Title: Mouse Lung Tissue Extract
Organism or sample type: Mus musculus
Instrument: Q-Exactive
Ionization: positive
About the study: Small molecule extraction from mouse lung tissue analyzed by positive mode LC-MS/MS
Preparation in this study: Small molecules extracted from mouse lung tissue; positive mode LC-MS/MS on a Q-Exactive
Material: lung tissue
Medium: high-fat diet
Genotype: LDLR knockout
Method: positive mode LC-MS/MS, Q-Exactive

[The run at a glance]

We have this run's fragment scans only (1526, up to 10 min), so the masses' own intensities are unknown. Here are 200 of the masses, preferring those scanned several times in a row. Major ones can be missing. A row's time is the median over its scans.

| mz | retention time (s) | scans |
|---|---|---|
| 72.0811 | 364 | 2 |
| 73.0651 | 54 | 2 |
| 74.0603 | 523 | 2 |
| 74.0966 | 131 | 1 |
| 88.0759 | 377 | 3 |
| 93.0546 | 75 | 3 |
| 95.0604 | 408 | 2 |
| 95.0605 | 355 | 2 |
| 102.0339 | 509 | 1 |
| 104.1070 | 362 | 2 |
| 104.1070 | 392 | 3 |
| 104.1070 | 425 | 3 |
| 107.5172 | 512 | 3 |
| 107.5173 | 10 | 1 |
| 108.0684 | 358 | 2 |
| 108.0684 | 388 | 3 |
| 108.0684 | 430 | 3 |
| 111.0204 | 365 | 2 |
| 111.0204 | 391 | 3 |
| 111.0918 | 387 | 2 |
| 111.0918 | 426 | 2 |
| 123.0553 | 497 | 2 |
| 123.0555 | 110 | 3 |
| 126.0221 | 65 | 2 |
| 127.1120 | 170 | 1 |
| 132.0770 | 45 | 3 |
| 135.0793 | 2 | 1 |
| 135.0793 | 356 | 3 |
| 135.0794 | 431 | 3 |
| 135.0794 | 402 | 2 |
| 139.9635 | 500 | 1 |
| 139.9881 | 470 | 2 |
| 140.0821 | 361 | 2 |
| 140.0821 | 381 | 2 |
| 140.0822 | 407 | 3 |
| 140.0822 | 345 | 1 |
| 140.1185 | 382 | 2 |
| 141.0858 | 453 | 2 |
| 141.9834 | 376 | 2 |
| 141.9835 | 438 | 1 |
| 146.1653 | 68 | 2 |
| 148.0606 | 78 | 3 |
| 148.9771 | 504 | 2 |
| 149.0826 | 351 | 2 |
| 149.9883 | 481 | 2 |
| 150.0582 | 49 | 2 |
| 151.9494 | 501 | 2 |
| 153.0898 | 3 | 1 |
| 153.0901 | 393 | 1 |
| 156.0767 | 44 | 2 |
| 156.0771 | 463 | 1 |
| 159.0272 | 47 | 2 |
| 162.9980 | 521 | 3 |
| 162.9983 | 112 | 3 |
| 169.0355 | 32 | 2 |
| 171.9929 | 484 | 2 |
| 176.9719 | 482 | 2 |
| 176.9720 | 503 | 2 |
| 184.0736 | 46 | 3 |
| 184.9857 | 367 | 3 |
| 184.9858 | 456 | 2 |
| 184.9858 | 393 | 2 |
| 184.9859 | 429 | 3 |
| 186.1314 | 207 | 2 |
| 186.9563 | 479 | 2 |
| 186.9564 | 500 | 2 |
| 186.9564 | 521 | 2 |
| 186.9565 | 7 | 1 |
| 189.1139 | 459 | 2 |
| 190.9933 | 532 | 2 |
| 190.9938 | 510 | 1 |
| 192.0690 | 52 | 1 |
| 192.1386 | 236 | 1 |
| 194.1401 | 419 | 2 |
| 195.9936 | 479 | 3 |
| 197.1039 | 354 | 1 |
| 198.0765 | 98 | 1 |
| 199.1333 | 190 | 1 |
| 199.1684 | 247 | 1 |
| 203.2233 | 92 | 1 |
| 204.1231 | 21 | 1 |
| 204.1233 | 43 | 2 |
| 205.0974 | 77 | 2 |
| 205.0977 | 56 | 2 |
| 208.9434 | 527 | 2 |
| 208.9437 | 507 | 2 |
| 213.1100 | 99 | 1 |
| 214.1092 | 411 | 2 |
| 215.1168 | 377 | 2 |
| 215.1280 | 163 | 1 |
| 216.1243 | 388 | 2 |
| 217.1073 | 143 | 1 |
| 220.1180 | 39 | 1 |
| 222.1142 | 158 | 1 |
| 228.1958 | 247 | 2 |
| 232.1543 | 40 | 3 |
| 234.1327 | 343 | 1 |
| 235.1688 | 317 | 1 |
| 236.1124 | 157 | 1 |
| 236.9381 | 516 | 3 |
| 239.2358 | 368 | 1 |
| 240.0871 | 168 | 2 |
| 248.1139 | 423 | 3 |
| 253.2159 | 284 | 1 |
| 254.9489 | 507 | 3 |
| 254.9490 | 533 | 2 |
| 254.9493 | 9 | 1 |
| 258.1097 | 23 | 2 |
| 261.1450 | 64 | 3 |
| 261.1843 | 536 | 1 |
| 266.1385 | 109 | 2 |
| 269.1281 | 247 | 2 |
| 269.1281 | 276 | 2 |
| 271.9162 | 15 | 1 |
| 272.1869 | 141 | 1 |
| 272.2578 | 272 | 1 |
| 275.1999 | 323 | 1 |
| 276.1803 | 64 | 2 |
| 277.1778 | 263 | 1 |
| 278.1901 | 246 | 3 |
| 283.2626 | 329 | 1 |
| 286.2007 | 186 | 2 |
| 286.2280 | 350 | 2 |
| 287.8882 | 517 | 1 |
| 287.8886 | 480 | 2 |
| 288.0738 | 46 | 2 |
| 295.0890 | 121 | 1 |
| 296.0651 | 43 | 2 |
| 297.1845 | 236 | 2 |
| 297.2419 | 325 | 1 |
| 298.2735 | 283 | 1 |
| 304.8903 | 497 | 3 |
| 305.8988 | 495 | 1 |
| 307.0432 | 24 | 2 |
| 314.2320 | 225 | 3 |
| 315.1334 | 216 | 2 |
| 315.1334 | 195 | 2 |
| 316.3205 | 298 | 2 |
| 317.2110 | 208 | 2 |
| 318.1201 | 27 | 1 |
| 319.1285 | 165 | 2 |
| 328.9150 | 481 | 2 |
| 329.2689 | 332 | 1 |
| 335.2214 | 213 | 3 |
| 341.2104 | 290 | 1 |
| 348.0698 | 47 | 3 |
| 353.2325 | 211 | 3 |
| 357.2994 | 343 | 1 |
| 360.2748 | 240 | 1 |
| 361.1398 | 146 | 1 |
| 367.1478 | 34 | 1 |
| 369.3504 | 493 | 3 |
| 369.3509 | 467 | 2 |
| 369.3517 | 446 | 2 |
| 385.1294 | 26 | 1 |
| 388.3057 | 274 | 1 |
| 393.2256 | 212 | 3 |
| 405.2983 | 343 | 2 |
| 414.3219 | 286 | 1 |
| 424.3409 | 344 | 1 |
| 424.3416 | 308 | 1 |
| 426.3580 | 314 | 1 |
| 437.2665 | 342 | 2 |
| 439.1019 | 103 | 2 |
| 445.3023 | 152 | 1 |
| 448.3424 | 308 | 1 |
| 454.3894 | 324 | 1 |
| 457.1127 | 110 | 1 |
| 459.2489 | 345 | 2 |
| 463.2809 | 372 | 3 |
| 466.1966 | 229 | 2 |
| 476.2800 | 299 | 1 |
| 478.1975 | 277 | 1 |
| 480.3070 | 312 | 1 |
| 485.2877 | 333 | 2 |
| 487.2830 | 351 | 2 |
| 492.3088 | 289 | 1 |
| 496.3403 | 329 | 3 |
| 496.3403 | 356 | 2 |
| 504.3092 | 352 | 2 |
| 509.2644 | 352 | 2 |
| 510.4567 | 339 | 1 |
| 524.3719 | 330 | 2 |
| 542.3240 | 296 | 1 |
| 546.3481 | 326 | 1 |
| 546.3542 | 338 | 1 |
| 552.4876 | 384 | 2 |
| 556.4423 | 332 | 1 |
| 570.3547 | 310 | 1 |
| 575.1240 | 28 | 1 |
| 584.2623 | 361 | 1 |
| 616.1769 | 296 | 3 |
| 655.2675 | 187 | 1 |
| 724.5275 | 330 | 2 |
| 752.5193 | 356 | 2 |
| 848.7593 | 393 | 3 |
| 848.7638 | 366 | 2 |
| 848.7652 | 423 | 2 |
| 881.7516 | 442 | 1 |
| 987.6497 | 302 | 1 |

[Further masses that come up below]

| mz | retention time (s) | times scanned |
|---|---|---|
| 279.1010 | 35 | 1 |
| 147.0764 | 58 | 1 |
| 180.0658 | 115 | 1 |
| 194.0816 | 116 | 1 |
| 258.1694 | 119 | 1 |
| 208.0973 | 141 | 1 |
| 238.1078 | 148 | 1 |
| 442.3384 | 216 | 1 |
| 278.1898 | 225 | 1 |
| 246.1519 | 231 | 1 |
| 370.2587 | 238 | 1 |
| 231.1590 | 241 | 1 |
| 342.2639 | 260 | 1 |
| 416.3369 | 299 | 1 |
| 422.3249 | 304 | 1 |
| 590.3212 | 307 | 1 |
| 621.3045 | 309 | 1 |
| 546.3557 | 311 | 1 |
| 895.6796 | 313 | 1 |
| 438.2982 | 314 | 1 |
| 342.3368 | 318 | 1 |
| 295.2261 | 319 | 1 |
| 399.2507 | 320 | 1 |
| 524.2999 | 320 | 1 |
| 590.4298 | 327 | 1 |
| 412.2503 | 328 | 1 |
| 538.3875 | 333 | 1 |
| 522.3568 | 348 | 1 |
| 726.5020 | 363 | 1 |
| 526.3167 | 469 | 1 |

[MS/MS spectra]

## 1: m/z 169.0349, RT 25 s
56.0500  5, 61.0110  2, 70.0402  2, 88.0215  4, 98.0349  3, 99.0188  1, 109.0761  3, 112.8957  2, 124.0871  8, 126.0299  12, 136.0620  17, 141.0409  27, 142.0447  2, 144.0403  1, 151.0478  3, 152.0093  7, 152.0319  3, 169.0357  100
[M+H]+ of C5H4N4O3, probably Uric acid, O=c1[nH]c(=O)c2[nH]c(O)nc2[nH]1. Likely class: Imidazopyrimidines.
Chance of each structure for C5H4N4O3 [M+H]+: Uric acid, O=c1[nH]c(=O)c2[nH]c(O)nc2[nH]1 (0.84); none of these (0.16)
Peak assignments: m/z 169.0357 C5H5N4O3+ precursor; m/z 141.0409 C4H5N4O2+ (loss of CO); m/z 126.0299 C4H4N3O2+ (loss of HNCO); m/z 98.0349 C3H4N3O+ (loss of C2HNO2)

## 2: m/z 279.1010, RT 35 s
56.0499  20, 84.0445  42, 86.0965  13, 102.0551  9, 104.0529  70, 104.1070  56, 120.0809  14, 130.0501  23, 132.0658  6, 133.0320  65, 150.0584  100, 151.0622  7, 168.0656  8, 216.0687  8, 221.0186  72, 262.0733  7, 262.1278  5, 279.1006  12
Tentatively gamma-Glutamylmethionine, CSCCC(NC(=O)CCC(N)C(=O)O)C(=O)O (C10H18N2O5S, [M+H]+). Likely class: Carboxylic acids and derivatives.
Chance of each structure for C10H18N2O5S [M+H]+: gamma-Glutamylmethionine, CSCCC(NC(=O)CCC(N)C(=O)O)C(=O)O (0.65); none of these (0.35)
Peak assignments: m/z 279.1006 C10H19N2O5S+ precursor; m/z 262.0733 C10H16NO5S+ (loss of NH3); m/z 216.0687 C9H14NO3S+ (loss of CH5NO2); m/z 168.0656 C8H10NO3+; m/z 150.0584 C5H12NO2S+; m/z 133.0320 C5H9O2S+; m/z 132.0658 C5H10NO3+; m/z 130.0501 C5H8NO3+; m/z 120.0809 C8H10N+; m/z 104.1070 C5H14NO+; m/z 104.0529 C4H10NS+; m/z 102.0551 C4H8NO2+; m/z 86.0965 C5H12N+; m/z 84.0445 C4H6NO+; m/z 56.0499 C3H6N+

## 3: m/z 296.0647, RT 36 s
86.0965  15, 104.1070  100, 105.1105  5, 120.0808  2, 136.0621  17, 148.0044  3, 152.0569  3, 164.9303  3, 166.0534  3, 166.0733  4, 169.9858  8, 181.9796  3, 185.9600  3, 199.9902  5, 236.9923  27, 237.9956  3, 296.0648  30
Glycero-3-phosphocholine, C[N+](C)(C)CCOP(=O)([O-])OCC(O)CO; C8H20NO6P, [M+K]+. No standard was run. Likely class: Glycerophospholipids.
Chance of each structure for C8H20NO6P [M+K]+: Glycero-3-phosphocholine, C[N+](C)(C)CCOP(=O)([O-])OCC(O)CO (0.92); none of these (0.08)
Peak assignments: m/z 296.0648 C8H20KNO6P+ precursor; m/z 236.9923 C5H11KO6P+ (*CCOP(=O)([O-])OCC(O)CO); m/z 104.1070 C5H14NO+ choline; m/z 86.0965 C5H12N+

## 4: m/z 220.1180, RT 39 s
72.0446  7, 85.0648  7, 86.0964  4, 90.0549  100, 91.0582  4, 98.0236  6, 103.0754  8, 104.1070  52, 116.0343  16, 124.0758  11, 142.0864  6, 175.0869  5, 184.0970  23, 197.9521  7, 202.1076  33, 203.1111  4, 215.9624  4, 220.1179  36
Formula C9H17NO5, ion [M+H]+. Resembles pantothenic acid (CC(C)(CO)C(O)C(=O)NCCC(=O)O) but not peak for peak; possibly an isomer. Compound class: Organooxygen compounds.
Peak assignments: m/z 220.1179 C9H18NO5+ precursor; m/z 202.1076 C9H16NO4+ (loss of H2O); m/z 184.0970 C9H14NO3+ (loss of 2 H2O); m/z 142.0864 C7H12NO2+ (loss of C2H6O3); m/z 124.0758 C7H10NO+; m/z 116.0343 C4H6NO3+; m/z 103.0754 C5H11O2+; m/z 98.0236 C4H4NO2+; m/z 90.0549 C3H8NO2+; m/z 86.0964 C5H12N+; m/z 85.0648 C5H9O+; m/z 72.0446 C3H6NO+

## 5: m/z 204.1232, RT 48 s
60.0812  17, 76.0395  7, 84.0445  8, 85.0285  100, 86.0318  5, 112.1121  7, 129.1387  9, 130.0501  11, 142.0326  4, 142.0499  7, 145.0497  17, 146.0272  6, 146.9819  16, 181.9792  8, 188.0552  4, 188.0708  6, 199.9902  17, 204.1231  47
[M]+ of C9H18NO4; a weak lead is Acetylcarnitine, CC(=O)OC(CC(=O)O)C[N+](C)(C)C or something close to it.
Peak assignments: m/z 204.1231 C9H18NO4+ precursor; m/z 145.0497 C6H9O4+ (loss of C3H9N); m/z 142.0499 C6H8NO3+; m/z 130.0501 C5H8NO3+ (loss of C4H10O); m/z 112.1121 C7H14N+ (loss of C2H4O4); m/z 85.0285 C4H5O2+; m/z 84.0445 C4H6NO+; m/z 76.0395 C2H6NO2+; m/z 60.0812 C3H10N+

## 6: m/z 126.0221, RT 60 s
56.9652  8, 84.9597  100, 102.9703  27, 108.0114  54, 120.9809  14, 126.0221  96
Taurine, NCCS(=O)(=O)O; C2H7NO3S, [M+H]+. No standard was run.

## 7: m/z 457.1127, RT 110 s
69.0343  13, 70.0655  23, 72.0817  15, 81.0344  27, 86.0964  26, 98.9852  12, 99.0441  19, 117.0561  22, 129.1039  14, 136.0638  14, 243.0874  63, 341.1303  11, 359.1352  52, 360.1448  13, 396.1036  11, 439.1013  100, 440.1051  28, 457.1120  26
Level 3: C17H21N4O9P | [M+H]+ | flavin mononucleotide or isomer | Cc1cc2nc3c(=O)[nH]c(=O)nc-3n(CC(O)C(O)C(O)COP(=O)(O)O)c2cc1C. Compound class: Nucleosides, nucleotides, and analogues / Flavin nucleotides.
Peak assignments: m/z 457.1120 C17H22N4O9P+ precursor; m/z 439.1013 C17H20N4O8P+ (loss of H2O); m/z 360.1448 C17H20N4O5+•; m/z 359.1352 C17H19N4O5+ (loss of H3PO4); m/z 99.0441 C5H7O2+; m/z 81.0344 C5H5O+; m/z 72.0817 C4H10N+; m/z 70.0655 C4H8N+; m/z 69.0343 C4H5O+

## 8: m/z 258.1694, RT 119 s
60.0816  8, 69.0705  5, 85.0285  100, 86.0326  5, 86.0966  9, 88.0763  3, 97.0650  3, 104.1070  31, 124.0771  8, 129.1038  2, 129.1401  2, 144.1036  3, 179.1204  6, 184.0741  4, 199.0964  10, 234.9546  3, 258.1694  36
Level 3: CAR 6:1 | C13H23NO4 | [M+H]+.
Peak assignments: m/z 258.1694 C13H24NO4+ precursor; m/z 199.0964 C10H15O4+ (loss of C3H9N); m/z 104.1070 C5H14NO+; m/z 86.0966 C5H12N+; m/z 85.0285 C4H5O2+; m/z 69.0705 C5H9+; m/z 60.0816 C3H10N+

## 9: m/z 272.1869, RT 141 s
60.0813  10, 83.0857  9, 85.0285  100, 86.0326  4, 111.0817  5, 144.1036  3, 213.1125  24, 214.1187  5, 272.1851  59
Lipid: CAR 7:1 (C14H25NO4, [M+H]+).
Peak assignments: m/z 272.1851 C14H26NO4+ precursor; m/z 213.1125 C11H17O4+ (loss of C3H9N); m/z 85.0285 C4H5O2+; m/z 83.0857 C6H11+; m/z 60.0813 C3H10N+

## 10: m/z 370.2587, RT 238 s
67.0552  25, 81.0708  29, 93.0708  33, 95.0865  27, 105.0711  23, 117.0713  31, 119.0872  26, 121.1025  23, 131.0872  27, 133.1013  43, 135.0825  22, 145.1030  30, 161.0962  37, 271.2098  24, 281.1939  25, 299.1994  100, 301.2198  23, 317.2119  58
[M+NH4]+ of C20H32O5; probably Prostaglandin E2, CCCCCC(O)C=CC1C(O)CC(=O)C1CC=CCCCC(=O)O or a near isomer. Likely class: Fatty Acyls.
Chance of each structure for C20H32O5 [M+NH4]+: Prostaglandin E2, CCCCCC(O)C=CC1C(O)CC(=O)C1CC=CCCCC(=O)O (0.47); CCCCCC=CCC1C(=O)CC(O)C1C=CC(O)CCCC(=O)O (0.09); none of these (0.44)
Peak assignments: m/z 317.2119 C20H29O3+ (loss of 2 H2O + NH3); m/z 299.1994 C20H27O2+; m/z 161.0962 C11H13O+; m/z 133.1013 C10H13+; m/z 105.0711 C8H9+; m/z 95.0865 C7H11+; m/z 93.0708 C7H9+; m/z 81.0708 C6H9+; m/z 67.0552 C5H7+

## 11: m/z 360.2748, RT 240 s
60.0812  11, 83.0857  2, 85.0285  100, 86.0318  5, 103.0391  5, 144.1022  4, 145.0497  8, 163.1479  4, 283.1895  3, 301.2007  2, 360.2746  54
Fragments are those of a acylcarnitine. Mass fits CAR 12:0;O, C19H37NO5, as [M+H]+.
Peak assignments: m/z 360.2746 C19H38NO5+ precursor; m/z 145.0497 C6H9O4+; m/z 103.0391 C4H7O3+; m/z 85.0285 C4H5O2+; m/z 60.0812 C3H10N+

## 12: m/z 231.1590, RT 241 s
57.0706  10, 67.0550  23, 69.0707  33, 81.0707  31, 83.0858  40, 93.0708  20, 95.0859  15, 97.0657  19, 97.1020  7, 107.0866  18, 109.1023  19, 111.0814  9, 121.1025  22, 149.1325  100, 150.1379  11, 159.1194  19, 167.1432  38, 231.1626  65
Level 2: Dodecanedioic acid | C12H22O4 | [M+H]+ | O=C(O)CCCCCCCCCCC(=O)O In shorthand, FA 12:1;O2. Chain isomers are possible. (Lipids and lipid-like molecules > Fatty Acyls).
Peak assignments: m/z 167.1432 C11H19O+ (loss of CH2O2 + H2O); m/z 149.1325 C11H17+; m/z 111.0814 C7H11O+; m/z 109.1023 C8H13+; m/z 107.0866 C8H11+; m/z 97.1020 C7H13+; m/z 97.0657 C6H9O+; m/z 95.0859 C7H11+; m/z 93.0708 C7H9+; m/z 83.0858 C6H11+; m/z 81.0707 C6H9+; m/z 69.0707 C5H9+; m/z 67.0550 C5H7+; m/z 57.0706 C4H9+

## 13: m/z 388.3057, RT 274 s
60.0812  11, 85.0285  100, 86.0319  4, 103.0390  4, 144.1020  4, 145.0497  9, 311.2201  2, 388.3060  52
Fragments are those of a acylcarnitine. Mass fits CAR 14:0;O, C21H41NO5, as [M+H]+.
Peak assignments: m/z 388.3060 C21H42NO5+ precursor; m/z 145.0497 C6H9O4+; m/z 85.0285 C4H5O2+; m/z 60.0812 C3H10N+

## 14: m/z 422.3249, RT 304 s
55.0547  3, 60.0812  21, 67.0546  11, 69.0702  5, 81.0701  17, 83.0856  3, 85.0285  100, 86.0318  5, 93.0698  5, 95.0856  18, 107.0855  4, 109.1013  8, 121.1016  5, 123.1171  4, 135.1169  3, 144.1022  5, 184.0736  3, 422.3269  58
[M+H]+ of CAR 18:3, C25H43NO4 (rule-based lipid annotation).
Peak assignments: m/z 422.3269 C25H44NO4+ precursor; m/z 144.1022 C7H14NO2+; m/z 121.1016 C9H13+; m/z 109.1013 C8H13+; m/z 95.0856 C7H11+; m/z 93.0698 C7H9+; m/z 85.0285 C4H5O2+; m/z 81.0701 C6H9+; m/z 69.0702 C5H9+; m/z 67.0546 C5H7+; m/z 60.0812 C3H10N+

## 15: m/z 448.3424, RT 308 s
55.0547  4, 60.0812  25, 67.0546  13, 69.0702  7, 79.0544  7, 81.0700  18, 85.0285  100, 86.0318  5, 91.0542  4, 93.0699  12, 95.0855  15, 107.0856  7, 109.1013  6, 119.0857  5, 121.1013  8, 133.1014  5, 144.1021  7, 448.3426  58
[M+H]+ of CAR 20:4, C27H45NO4; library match, given at the level the spectrum supports. Class: acylcarnitine.
Peak assignments: m/z 448.3426 C27H46NO4+ precursor; m/z 144.1021 C7H14NO2+; m/z 133.1014 C10H13+; m/z 121.1013 C9H13+; m/z 119.0857 C9H11+; m/z 109.1013 C8H13+; m/z 107.0856 C8H11+; m/z 95.0855 C7H11+; m/z 93.0699 C7H9+; m/z 91.0542 C7H7+; m/z 85.0285 C4H5O2+; m/z 81.0700 C6H9+; m/z 79.0544 C6H7+; m/z 69.0702 C5H9+; m/z 67.0546 C5H7+; m/z 60.0812 C3H10N+; m/z 55.0547 C4H7+

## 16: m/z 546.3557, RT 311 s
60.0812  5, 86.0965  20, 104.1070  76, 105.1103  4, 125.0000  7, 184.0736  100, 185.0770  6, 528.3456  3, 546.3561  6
lysophosphatidylcholine; LPC 20:3; C28H52NO7P; [M+H]+.
Peak assignments: m/z 546.3561 C28H53NO7P+ precursor; m/z 184.0736 C5H15NO4P+; m/z 125.0000 C2H6O4P+; m/z 104.1070 C5H14NO+; m/z 86.0965 C5H12N+; m/z 60.0812 C3H10N+

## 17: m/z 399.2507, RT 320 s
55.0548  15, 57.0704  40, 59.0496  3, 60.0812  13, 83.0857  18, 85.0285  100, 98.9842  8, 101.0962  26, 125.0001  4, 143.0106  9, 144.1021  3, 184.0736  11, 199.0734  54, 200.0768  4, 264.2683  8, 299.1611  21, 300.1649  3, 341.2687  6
Tri(butoxyethyl)phosphate, CCCCOCCOP(=O)(OCCOCCCC)OCCOCCCC; C18H39O7P, [M+H]+. No standard was run. Likely class: Organic phosphoric acids and derivatives.
Chance of each structure for C18H39O7P [M+H]+: Tri(butoxyethyl)phosphate, CCCCOCCOP(=O)(OCCOCCCC)OCCOCCCC (0.92); none of these (0.08)
Peak assignments: m/z 299.1611 C12H28O6P+ (*OP(=O)(OCCOCCCC)OCCOCCCC); m/z 199.0734 C6H16O5P+; m/z 143.0106 C2H8O5P+; m/z 101.0962 C6H13O+ (*CCOCCCC); m/z 98.9842 H4O4P+; m/z 85.0285 C4H5O2+; m/z 83.0857 C6H11+; m/z 57.0704 C4H9+ (*CCCC); m/z 55.0548 C4H7+

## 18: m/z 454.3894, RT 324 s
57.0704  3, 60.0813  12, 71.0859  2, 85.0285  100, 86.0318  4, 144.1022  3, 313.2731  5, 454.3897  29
Fragments are those of a acylcarnitine. Mass fits CAR 20:1, C27H51NO4, as [M+H]+.
Peak assignments: m/z 454.3897 C27H52NO4+ precursor; m/z 313.2731 C19H37O3+; m/z 85.0285 C4H5O2+; m/z 60.0813 C3H10N+

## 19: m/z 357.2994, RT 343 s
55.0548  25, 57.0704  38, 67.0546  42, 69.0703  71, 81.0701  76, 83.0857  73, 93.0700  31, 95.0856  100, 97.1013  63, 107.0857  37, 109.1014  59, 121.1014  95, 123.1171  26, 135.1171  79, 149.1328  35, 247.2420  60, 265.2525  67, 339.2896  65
Tentatively the lipid MG 18:1 (C21H40O4, [M+H]+).
Peak assignments: m/z 339.2896 C21H39O3+ (loss of H2O); m/z 265.2525 C18H33O+ (loss of C3H8O3); m/z 247.2420 C18H31+; m/z 149.1328 C11H17+; m/z 135.1171 C10H15+; m/z 123.1171 C9H15+; m/z 121.1014 C9H13+; m/z 109.1014 C8H13+; m/z 107.0857 C8H11+; m/z 97.1013 C7H13+; m/z 95.0856 C7H11+; m/z 93.0700 C7H9+; m/z 83.0857 C6H11+; m/z 81.0701 C6H9+; m/z 69.0703 C5H9+; m/z 67.0546 C5H7+; m/z 57.0704 C4H9+; m/z 55.0548 C4H7+

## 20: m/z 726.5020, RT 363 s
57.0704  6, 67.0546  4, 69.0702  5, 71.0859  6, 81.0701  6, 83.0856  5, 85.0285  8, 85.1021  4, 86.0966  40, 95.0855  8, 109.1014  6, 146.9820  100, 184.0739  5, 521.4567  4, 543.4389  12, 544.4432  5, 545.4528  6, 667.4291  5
Lipid PC 30:1 (C38H74NO8P, [M+Na]+); chains and positions are not fixed.
Peak assignments: m/z 667.4291 C35H65NaO8P+ (loss of C3H9N); m/z 545.4528 C33H62NaO4+; m/z 146.9820 C2H5NaO4P+; m/z 109.1014 C8H13+; m/z 95.0855 C7H11+; m/z 86.0966 C5H12N+; m/z 85.1021 C6H13+; m/z 85.0285 C4H5O2+; m/z 83.0856 C6H11+; m/z 81.0701 C6H9+; m/z 71.0859 C5H11+; m/z 69.0702 C5H9+; m/z 57.0704 C4H9+

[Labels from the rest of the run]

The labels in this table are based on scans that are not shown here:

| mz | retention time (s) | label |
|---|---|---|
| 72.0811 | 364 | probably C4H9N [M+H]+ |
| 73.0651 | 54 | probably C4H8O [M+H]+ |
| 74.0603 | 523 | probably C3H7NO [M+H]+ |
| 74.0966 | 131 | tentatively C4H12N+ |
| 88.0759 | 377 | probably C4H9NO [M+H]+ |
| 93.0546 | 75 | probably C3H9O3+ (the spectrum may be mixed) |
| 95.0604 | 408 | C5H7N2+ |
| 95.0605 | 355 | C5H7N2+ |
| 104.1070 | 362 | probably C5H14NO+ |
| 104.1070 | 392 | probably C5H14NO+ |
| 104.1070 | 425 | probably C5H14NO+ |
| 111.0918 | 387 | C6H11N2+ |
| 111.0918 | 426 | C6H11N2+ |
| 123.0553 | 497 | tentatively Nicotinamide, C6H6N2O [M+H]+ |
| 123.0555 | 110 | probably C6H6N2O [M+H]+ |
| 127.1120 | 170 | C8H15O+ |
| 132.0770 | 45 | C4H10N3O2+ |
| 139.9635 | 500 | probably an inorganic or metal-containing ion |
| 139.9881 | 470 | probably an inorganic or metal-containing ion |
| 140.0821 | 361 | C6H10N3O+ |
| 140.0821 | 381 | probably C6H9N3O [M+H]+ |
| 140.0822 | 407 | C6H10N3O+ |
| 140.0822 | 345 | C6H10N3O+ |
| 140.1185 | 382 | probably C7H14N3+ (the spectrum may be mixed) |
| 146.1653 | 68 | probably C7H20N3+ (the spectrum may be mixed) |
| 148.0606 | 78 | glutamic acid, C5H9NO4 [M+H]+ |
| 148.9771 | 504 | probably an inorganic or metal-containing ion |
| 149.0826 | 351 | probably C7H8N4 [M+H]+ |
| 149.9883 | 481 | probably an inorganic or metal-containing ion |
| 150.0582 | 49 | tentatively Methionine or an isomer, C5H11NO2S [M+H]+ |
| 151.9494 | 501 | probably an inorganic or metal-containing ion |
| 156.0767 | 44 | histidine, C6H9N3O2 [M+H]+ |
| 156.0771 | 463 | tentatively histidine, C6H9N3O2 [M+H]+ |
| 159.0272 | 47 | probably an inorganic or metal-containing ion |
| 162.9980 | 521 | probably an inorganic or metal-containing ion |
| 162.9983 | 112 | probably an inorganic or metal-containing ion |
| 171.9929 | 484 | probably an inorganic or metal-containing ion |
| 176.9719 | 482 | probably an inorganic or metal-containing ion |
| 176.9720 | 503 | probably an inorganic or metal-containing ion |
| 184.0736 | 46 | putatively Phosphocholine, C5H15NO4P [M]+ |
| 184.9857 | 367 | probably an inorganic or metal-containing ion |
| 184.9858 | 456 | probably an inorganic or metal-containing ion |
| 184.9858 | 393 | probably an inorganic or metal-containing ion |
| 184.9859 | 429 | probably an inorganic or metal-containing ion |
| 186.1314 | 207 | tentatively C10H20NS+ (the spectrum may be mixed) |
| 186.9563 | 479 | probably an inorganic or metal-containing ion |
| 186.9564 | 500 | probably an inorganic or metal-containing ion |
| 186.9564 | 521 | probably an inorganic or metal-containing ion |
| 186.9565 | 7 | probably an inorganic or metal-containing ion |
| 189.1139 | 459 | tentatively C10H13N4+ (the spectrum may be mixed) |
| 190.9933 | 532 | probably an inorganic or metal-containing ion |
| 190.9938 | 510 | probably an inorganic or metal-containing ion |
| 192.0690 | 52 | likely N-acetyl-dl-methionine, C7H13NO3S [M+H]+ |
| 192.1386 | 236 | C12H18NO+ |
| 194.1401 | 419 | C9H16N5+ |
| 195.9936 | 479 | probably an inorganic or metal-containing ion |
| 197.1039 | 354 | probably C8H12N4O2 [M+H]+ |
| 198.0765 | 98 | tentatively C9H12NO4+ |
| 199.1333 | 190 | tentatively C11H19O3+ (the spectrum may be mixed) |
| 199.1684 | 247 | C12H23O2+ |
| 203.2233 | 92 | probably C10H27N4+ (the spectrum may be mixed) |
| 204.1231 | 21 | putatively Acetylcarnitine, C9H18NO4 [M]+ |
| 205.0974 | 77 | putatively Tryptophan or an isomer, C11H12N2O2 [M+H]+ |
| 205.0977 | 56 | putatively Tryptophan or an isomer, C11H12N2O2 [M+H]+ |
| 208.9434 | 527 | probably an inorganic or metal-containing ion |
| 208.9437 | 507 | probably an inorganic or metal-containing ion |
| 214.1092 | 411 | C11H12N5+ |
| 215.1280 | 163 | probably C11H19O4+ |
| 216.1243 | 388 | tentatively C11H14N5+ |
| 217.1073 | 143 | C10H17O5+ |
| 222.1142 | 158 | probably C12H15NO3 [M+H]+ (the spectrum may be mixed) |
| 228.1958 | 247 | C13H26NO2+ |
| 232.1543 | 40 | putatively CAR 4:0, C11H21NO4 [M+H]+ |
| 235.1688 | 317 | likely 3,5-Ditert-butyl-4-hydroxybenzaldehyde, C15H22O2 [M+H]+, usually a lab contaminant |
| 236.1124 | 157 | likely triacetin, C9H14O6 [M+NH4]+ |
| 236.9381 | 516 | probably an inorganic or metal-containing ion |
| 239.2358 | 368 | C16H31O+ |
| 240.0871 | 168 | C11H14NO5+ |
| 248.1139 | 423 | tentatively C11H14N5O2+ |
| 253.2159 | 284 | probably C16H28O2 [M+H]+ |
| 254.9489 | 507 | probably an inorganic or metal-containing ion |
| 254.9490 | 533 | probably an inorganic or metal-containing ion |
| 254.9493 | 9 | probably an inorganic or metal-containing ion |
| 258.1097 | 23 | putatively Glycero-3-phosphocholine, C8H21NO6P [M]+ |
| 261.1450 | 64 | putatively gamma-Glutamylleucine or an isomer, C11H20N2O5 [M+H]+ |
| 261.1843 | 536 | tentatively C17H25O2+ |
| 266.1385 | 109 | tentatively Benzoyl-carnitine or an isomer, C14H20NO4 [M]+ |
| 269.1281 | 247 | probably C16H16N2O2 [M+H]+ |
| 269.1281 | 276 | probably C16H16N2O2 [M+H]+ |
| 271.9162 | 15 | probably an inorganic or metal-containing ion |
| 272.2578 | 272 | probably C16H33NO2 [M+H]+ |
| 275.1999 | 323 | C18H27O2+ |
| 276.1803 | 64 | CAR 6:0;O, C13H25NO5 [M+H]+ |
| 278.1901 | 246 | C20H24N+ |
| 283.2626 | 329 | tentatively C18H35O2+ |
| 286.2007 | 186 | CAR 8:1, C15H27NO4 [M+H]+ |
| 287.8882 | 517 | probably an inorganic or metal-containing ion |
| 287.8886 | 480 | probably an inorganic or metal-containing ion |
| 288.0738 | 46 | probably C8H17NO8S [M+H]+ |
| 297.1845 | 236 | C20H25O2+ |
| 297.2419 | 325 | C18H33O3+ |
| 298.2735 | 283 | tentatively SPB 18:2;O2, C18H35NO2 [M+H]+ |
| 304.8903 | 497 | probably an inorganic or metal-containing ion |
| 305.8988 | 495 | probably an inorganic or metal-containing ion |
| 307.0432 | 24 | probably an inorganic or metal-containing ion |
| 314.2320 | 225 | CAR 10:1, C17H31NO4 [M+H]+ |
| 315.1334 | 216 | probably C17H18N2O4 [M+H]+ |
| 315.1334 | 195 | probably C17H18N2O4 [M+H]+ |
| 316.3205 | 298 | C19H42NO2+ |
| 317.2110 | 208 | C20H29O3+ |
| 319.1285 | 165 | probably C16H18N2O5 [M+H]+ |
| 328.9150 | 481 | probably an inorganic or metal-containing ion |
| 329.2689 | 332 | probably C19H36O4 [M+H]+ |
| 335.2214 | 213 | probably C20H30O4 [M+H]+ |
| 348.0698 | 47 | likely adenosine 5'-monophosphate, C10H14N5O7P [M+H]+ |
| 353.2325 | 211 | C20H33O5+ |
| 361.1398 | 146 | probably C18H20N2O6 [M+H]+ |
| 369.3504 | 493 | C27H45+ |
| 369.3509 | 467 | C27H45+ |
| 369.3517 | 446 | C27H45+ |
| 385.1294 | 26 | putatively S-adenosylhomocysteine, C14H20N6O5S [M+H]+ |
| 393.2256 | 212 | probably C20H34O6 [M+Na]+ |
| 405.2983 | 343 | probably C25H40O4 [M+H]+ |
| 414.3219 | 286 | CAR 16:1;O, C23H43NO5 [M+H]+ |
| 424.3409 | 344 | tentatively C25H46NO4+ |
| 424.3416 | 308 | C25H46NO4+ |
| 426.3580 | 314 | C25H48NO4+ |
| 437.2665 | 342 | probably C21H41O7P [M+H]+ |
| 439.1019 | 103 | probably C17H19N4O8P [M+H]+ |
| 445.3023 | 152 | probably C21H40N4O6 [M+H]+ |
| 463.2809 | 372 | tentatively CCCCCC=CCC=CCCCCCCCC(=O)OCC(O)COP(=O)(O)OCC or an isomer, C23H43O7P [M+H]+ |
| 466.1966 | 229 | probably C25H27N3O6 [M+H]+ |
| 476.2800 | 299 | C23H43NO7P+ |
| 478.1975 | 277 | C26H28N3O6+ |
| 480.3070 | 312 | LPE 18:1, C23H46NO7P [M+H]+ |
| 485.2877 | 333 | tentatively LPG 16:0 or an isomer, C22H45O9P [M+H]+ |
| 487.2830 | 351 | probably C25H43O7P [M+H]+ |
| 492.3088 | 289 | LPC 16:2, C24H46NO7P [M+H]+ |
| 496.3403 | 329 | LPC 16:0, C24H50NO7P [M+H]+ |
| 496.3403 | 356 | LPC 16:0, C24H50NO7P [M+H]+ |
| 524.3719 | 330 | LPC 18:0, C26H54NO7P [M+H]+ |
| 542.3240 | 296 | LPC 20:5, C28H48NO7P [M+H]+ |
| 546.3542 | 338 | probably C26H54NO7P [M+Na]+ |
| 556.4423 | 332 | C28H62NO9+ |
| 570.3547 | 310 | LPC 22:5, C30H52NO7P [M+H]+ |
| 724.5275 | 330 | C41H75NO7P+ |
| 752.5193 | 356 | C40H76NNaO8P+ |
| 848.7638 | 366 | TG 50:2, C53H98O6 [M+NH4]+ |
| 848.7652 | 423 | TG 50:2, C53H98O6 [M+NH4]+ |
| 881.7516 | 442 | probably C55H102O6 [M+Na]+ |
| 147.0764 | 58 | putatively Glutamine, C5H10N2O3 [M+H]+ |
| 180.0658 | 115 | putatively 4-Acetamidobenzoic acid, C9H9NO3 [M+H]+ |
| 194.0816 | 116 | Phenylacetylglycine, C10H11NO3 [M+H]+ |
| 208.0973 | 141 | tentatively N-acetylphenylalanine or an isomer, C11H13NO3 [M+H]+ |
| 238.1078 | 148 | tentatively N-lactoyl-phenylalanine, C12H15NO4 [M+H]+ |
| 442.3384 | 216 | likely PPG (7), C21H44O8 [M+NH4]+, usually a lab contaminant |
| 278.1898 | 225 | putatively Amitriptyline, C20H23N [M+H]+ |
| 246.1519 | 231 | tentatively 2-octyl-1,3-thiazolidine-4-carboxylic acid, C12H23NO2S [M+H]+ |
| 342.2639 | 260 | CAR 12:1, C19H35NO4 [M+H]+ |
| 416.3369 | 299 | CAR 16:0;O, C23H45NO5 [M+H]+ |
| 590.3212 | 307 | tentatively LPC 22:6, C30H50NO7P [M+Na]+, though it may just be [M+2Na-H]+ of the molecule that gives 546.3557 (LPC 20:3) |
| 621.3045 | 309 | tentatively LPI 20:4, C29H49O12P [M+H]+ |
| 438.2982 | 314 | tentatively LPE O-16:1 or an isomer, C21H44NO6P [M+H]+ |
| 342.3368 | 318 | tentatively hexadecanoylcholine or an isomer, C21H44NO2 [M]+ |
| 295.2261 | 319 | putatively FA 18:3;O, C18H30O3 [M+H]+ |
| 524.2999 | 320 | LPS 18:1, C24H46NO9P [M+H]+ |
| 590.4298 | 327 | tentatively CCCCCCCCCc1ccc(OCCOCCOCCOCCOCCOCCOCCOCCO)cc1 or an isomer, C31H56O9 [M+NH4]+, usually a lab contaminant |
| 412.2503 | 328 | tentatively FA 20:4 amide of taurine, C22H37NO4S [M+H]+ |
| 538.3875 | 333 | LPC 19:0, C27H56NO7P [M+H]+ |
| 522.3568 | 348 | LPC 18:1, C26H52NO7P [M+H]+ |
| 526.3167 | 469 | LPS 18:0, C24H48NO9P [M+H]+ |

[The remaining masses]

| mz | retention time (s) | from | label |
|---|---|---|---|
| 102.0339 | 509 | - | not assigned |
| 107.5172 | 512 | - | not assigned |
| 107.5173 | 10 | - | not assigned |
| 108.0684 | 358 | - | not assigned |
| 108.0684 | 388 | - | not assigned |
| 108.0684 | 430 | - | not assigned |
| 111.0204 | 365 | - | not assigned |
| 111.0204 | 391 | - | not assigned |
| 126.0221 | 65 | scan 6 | likely Taurine, C2H7NO3S [M+H]+ |
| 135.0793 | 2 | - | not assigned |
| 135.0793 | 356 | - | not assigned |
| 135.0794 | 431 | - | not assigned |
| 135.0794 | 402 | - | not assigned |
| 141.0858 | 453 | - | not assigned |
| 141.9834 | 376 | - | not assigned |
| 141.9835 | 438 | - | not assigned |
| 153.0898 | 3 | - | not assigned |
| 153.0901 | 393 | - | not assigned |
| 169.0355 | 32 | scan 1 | likely Uric acid, C5H4N4O3 [M+H]+ |
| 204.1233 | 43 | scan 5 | tentatively Acetylcarnitine or an isomer, C9H18NO4 [M]+ |
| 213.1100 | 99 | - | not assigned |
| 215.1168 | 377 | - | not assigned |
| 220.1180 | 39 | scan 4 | tentatively pantothenic acid or an isomer, C9H17NO5 [M+H]+ |
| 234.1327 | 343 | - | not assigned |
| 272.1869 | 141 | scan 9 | CAR 7:1, C14H25NO4 [M+H]+ |
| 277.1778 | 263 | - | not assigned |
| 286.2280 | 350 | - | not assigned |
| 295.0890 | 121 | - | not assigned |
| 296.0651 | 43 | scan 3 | Glycero-3-phosphocholine, C8H20NO6P [M+K]+ |
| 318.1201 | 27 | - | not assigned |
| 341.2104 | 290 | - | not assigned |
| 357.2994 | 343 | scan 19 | tentatively MG 18:1, C21H40O4 [M+H]+ |
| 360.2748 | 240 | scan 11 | CAR 12:0;O, C19H37NO5 [M+H]+ |
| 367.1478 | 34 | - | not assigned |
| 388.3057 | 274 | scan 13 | CAR 14:0;O, C21H41NO5 [M+H]+ |
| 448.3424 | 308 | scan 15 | putatively CAR 20:4, C27H45NO4 [M+H]+ |
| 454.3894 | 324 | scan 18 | CAR 20:1, C27H51NO4 [M+H]+ |
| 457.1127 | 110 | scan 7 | tentatively flavin mononucleotide or an isomer, C17H21N4O9P [M+H]+ |
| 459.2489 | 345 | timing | probably [M+Na]+ of the molecule that gives 437.2665 (C21H41O7P) |
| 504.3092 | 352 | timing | probably [M+NH4]+ of the molecule that gives 487.2830 (C25H43O7P) |
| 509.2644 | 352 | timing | probably [M+Na]+ of the molecule that gives 487.2830 (C25H43O7P) |
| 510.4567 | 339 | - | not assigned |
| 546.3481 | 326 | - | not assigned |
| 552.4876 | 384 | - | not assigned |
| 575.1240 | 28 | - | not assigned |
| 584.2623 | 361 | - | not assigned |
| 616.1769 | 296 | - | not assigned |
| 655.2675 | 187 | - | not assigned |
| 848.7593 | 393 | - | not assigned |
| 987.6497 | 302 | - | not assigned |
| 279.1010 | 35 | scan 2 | tentatively gamma-Glutamylmethionine, C10H18N2O5S [M+H]+ |
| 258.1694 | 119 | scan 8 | CAR 6:1, C13H23NO4 [M+H]+ |
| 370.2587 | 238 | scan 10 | likely Prostaglandin E2 or an isomer, C20H32O5 [M+NH4]+ |
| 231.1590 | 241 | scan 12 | putatively Dodecanedioic acid or an isomer, C12H22O4 [M+H]+ |
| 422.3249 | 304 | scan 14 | CAR 18:3, C25H43NO4 [M+H]+ |
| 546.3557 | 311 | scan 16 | LPC 20:3, C28H52NO7P [M+H]+ |
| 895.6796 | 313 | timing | probably [2M+H]+ of the molecule that gives 448.3424 (putatively CAR 20:4) |
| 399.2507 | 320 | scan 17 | Tri(butoxyethyl)phosphate, C18H39O7P [M+H]+, usually a lab contaminant |
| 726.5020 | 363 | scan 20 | PC 30:1, C38H74NO8P [M+Na]+ |

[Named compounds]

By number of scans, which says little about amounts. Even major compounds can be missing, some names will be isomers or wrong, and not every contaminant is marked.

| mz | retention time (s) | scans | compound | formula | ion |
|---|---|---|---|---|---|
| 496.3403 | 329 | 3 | LPC 16:0 | C24H50NO7P | [M+H]+ |
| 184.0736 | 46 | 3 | putatively Phosphocholine | C5H15NO4P | [M]+ |
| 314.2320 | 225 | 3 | CAR 10:1 | C17H31NO4 | [M+H]+ |
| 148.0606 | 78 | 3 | glutamic acid | C5H9NO4 | [M+H]+ |
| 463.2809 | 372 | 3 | tentatively CCCCCC=CCC=CCCCCCCCC(=O)OCC(O)COP(=O)(O)OCC or an isomer | C23H43O7P | [M+H]+ |
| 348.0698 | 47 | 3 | likely adenosine 5'-monophosphate | C10H14N5O7P | [M+H]+ |
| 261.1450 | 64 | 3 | putatively gamma-Glutamylleucine or an isomer | C11H20N2O5 | [M+H]+ |
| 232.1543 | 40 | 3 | putatively CAR 4:0 | C11H21NO4 | [M+H]+ |
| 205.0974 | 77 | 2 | putatively Tryptophan or an isomer | C11H12N2O2 | [M+H]+ |
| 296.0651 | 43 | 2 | Glycero-3-phosphocholine | C8H20NO6P | [M+K]+ |
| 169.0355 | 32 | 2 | likely Uric acid | C5H4N4O3 | [M+H]+ |
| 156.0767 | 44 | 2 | histidine | C6H9N3O2 | [M+H]+ |
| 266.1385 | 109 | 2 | tentatively Benzoyl-carnitine or an isomer | C14H20NO4 | [M]+ |
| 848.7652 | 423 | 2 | TG 50:2 | C53H98O6 | [M+NH4]+ |
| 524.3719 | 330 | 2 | LPC 18:0 | C26H54NO7P | [M+H]+ |
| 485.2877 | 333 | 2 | tentatively LPG 16:0 or an isomer | C22H45O9P | [M+H]+ |
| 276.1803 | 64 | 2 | CAR 6:0;O | C13H25NO5 | [M+H]+ |
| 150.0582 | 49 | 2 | tentatively Methionine or an isomer | C5H11NO2S | [M+H]+ |
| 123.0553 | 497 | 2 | tentatively Nicotinamide | C6H6N2O | [M+H]+ |
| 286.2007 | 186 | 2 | CAR 8:1 | C15H27NO4 | [M+H]+ |
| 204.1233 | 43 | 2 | tentatively Acetylcarnitine or an isomer | C9H18NO4 | [M]+ |
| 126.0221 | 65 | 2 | likely Taurine | C2H7NO3S | [M+H]+ |
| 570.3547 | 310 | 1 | LPC 22:5 | C30H52NO7P | [M+H]+ |
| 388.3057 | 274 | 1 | CAR 14:0;O | C21H41NO5 | [M+H]+ |
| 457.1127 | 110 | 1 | tentatively flavin mononucleotide or an isomer | C17H21N4O9P | [M+H]+ |
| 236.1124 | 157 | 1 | likely triacetin | C9H14O6 | [M+NH4]+ |
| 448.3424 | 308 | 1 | putatively CAR 20:4 | C27H45NO4 | [M+H]+ |
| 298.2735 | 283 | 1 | tentatively SPB 18:2;O2 | C18H35NO2 | [M+H]+ |
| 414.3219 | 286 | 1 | CAR 16:1;O | C23H43NO5 | [M+H]+ |
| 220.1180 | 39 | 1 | tentatively pantothenic acid or an isomer | C9H17NO5 | [M+H]+ |
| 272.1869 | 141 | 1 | CAR 7:1 | C14H25NO4 | [M+H]+ |
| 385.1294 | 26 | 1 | putatively S-adenosylhomocysteine | C14H20N6O5S | [M+H]+ |
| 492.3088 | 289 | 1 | LPC 16:2 | C24H46NO7P | [M+H]+ |
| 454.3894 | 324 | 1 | CAR 20:1 | C27H51NO4 | [M+H]+ |
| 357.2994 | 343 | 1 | tentatively MG 18:1 | C21H40O4 | [M+H]+ |
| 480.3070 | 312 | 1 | LPE 18:1 | C23H46NO7P | [M+H]+ |
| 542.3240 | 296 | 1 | LPC 20:5 | C28H48NO7P | [M+H]+ |
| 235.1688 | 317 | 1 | likely 3,5-Ditert-butyl-4-hydroxybenzaldehyde, usually a lab contaminant | C15H22O2 | [M+H]+ |
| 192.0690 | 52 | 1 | likely N-acetyl-dl-methionine | C7H13NO3S | [M+H]+ |
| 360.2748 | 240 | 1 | CAR 12:0;O | C19H37NO5 | [M+H]+ |
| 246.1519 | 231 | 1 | tentatively 2-octyl-1,3-thiazolidine-4-carboxylic acid | C12H23NO2S | [M+H]+ |
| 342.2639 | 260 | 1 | CAR 12:1 | C19H35NO4 | [M+H]+ |
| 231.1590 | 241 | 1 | putatively Dodecanedioic acid or an isomer | C12H22O4 | [M+H]+ |
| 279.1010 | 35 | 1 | tentatively gamma-Glutamylmethionine | C10H18N2O5S | [M+H]+ |
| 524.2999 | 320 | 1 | LPS 18:1 | C24H46NO9P | [M+H]+ |
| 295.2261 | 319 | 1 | putatively FA 18:3;O | C18H30O3 | [M+H]+ |
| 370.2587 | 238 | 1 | likely Prostaglandin E2 or an isomer | C20H32O5 | [M+NH4]+ |
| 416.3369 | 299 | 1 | CAR 16:0;O | C23H45NO5 | [M+H]+ |
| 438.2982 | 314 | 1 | tentatively LPE O-16:1 or an isomer | C21H44NO6P | [M+H]+ |
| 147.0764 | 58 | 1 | putatively Glutamine | C5H10N2O3 | [M+H]+ |
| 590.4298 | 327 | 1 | tentatively CCCCCCCCCc1ccc(OCCOCCOCCOCCOCCOCCOCCOCCO)cc1 or an isomer, usually a lab contaminant | C31H56O9 | [M+NH4]+ |
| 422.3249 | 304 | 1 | CAR 18:3 | C25H43NO4 | [M+H]+ |
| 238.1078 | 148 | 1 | tentatively N-lactoyl-phenylalanine | C12H15NO4 | [M+H]+ |
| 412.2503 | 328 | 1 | tentatively FA 20:4 amide of taurine | C22H37NO4S | [M+H]+ |
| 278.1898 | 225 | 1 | putatively Amitriptyline | C20H23N | [M+H]+ |
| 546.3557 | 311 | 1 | LPC 20:3 | C28H52NO7P | [M+H]+ |
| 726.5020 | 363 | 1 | PC 30:1 | C38H74NO8P | [M+Na]+ |
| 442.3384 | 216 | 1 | likely PPG (7), usually a lab contaminant | C21H44O8 | [M+NH4]+ |
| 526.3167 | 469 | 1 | LPS 18:0 | C24H48NO9P | [M+H]+ |
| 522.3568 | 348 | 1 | LPC 18:1 | C26H52NO7P | [M+H]+ |
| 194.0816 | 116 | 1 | Phenylacetylglycine | C10H11NO3 | [M+H]+ |
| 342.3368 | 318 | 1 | tentatively hexadecanoylcholine or an isomer | C21H44NO2 | [M]+ |
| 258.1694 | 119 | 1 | CAR 6:1 | C13H23NO4 | [M+H]+ |
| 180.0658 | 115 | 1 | putatively 4-Acetamidobenzoic acid | C9H9NO3 | [M+H]+ |
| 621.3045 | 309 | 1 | tentatively LPI 20:4 | C29H49O12P | [M+H]+ |
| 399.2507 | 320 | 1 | Tri(butoxyethyl)phosphate, usually a lab contaminant | C18H39O7P | [M+H]+ |
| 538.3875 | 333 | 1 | LPC 19:0 | C27H56NO7P | [M+H]+ |
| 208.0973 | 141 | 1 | tentatively N-acetylphenylalanine or an isomer | C11H13NO3 | [M+H]+ |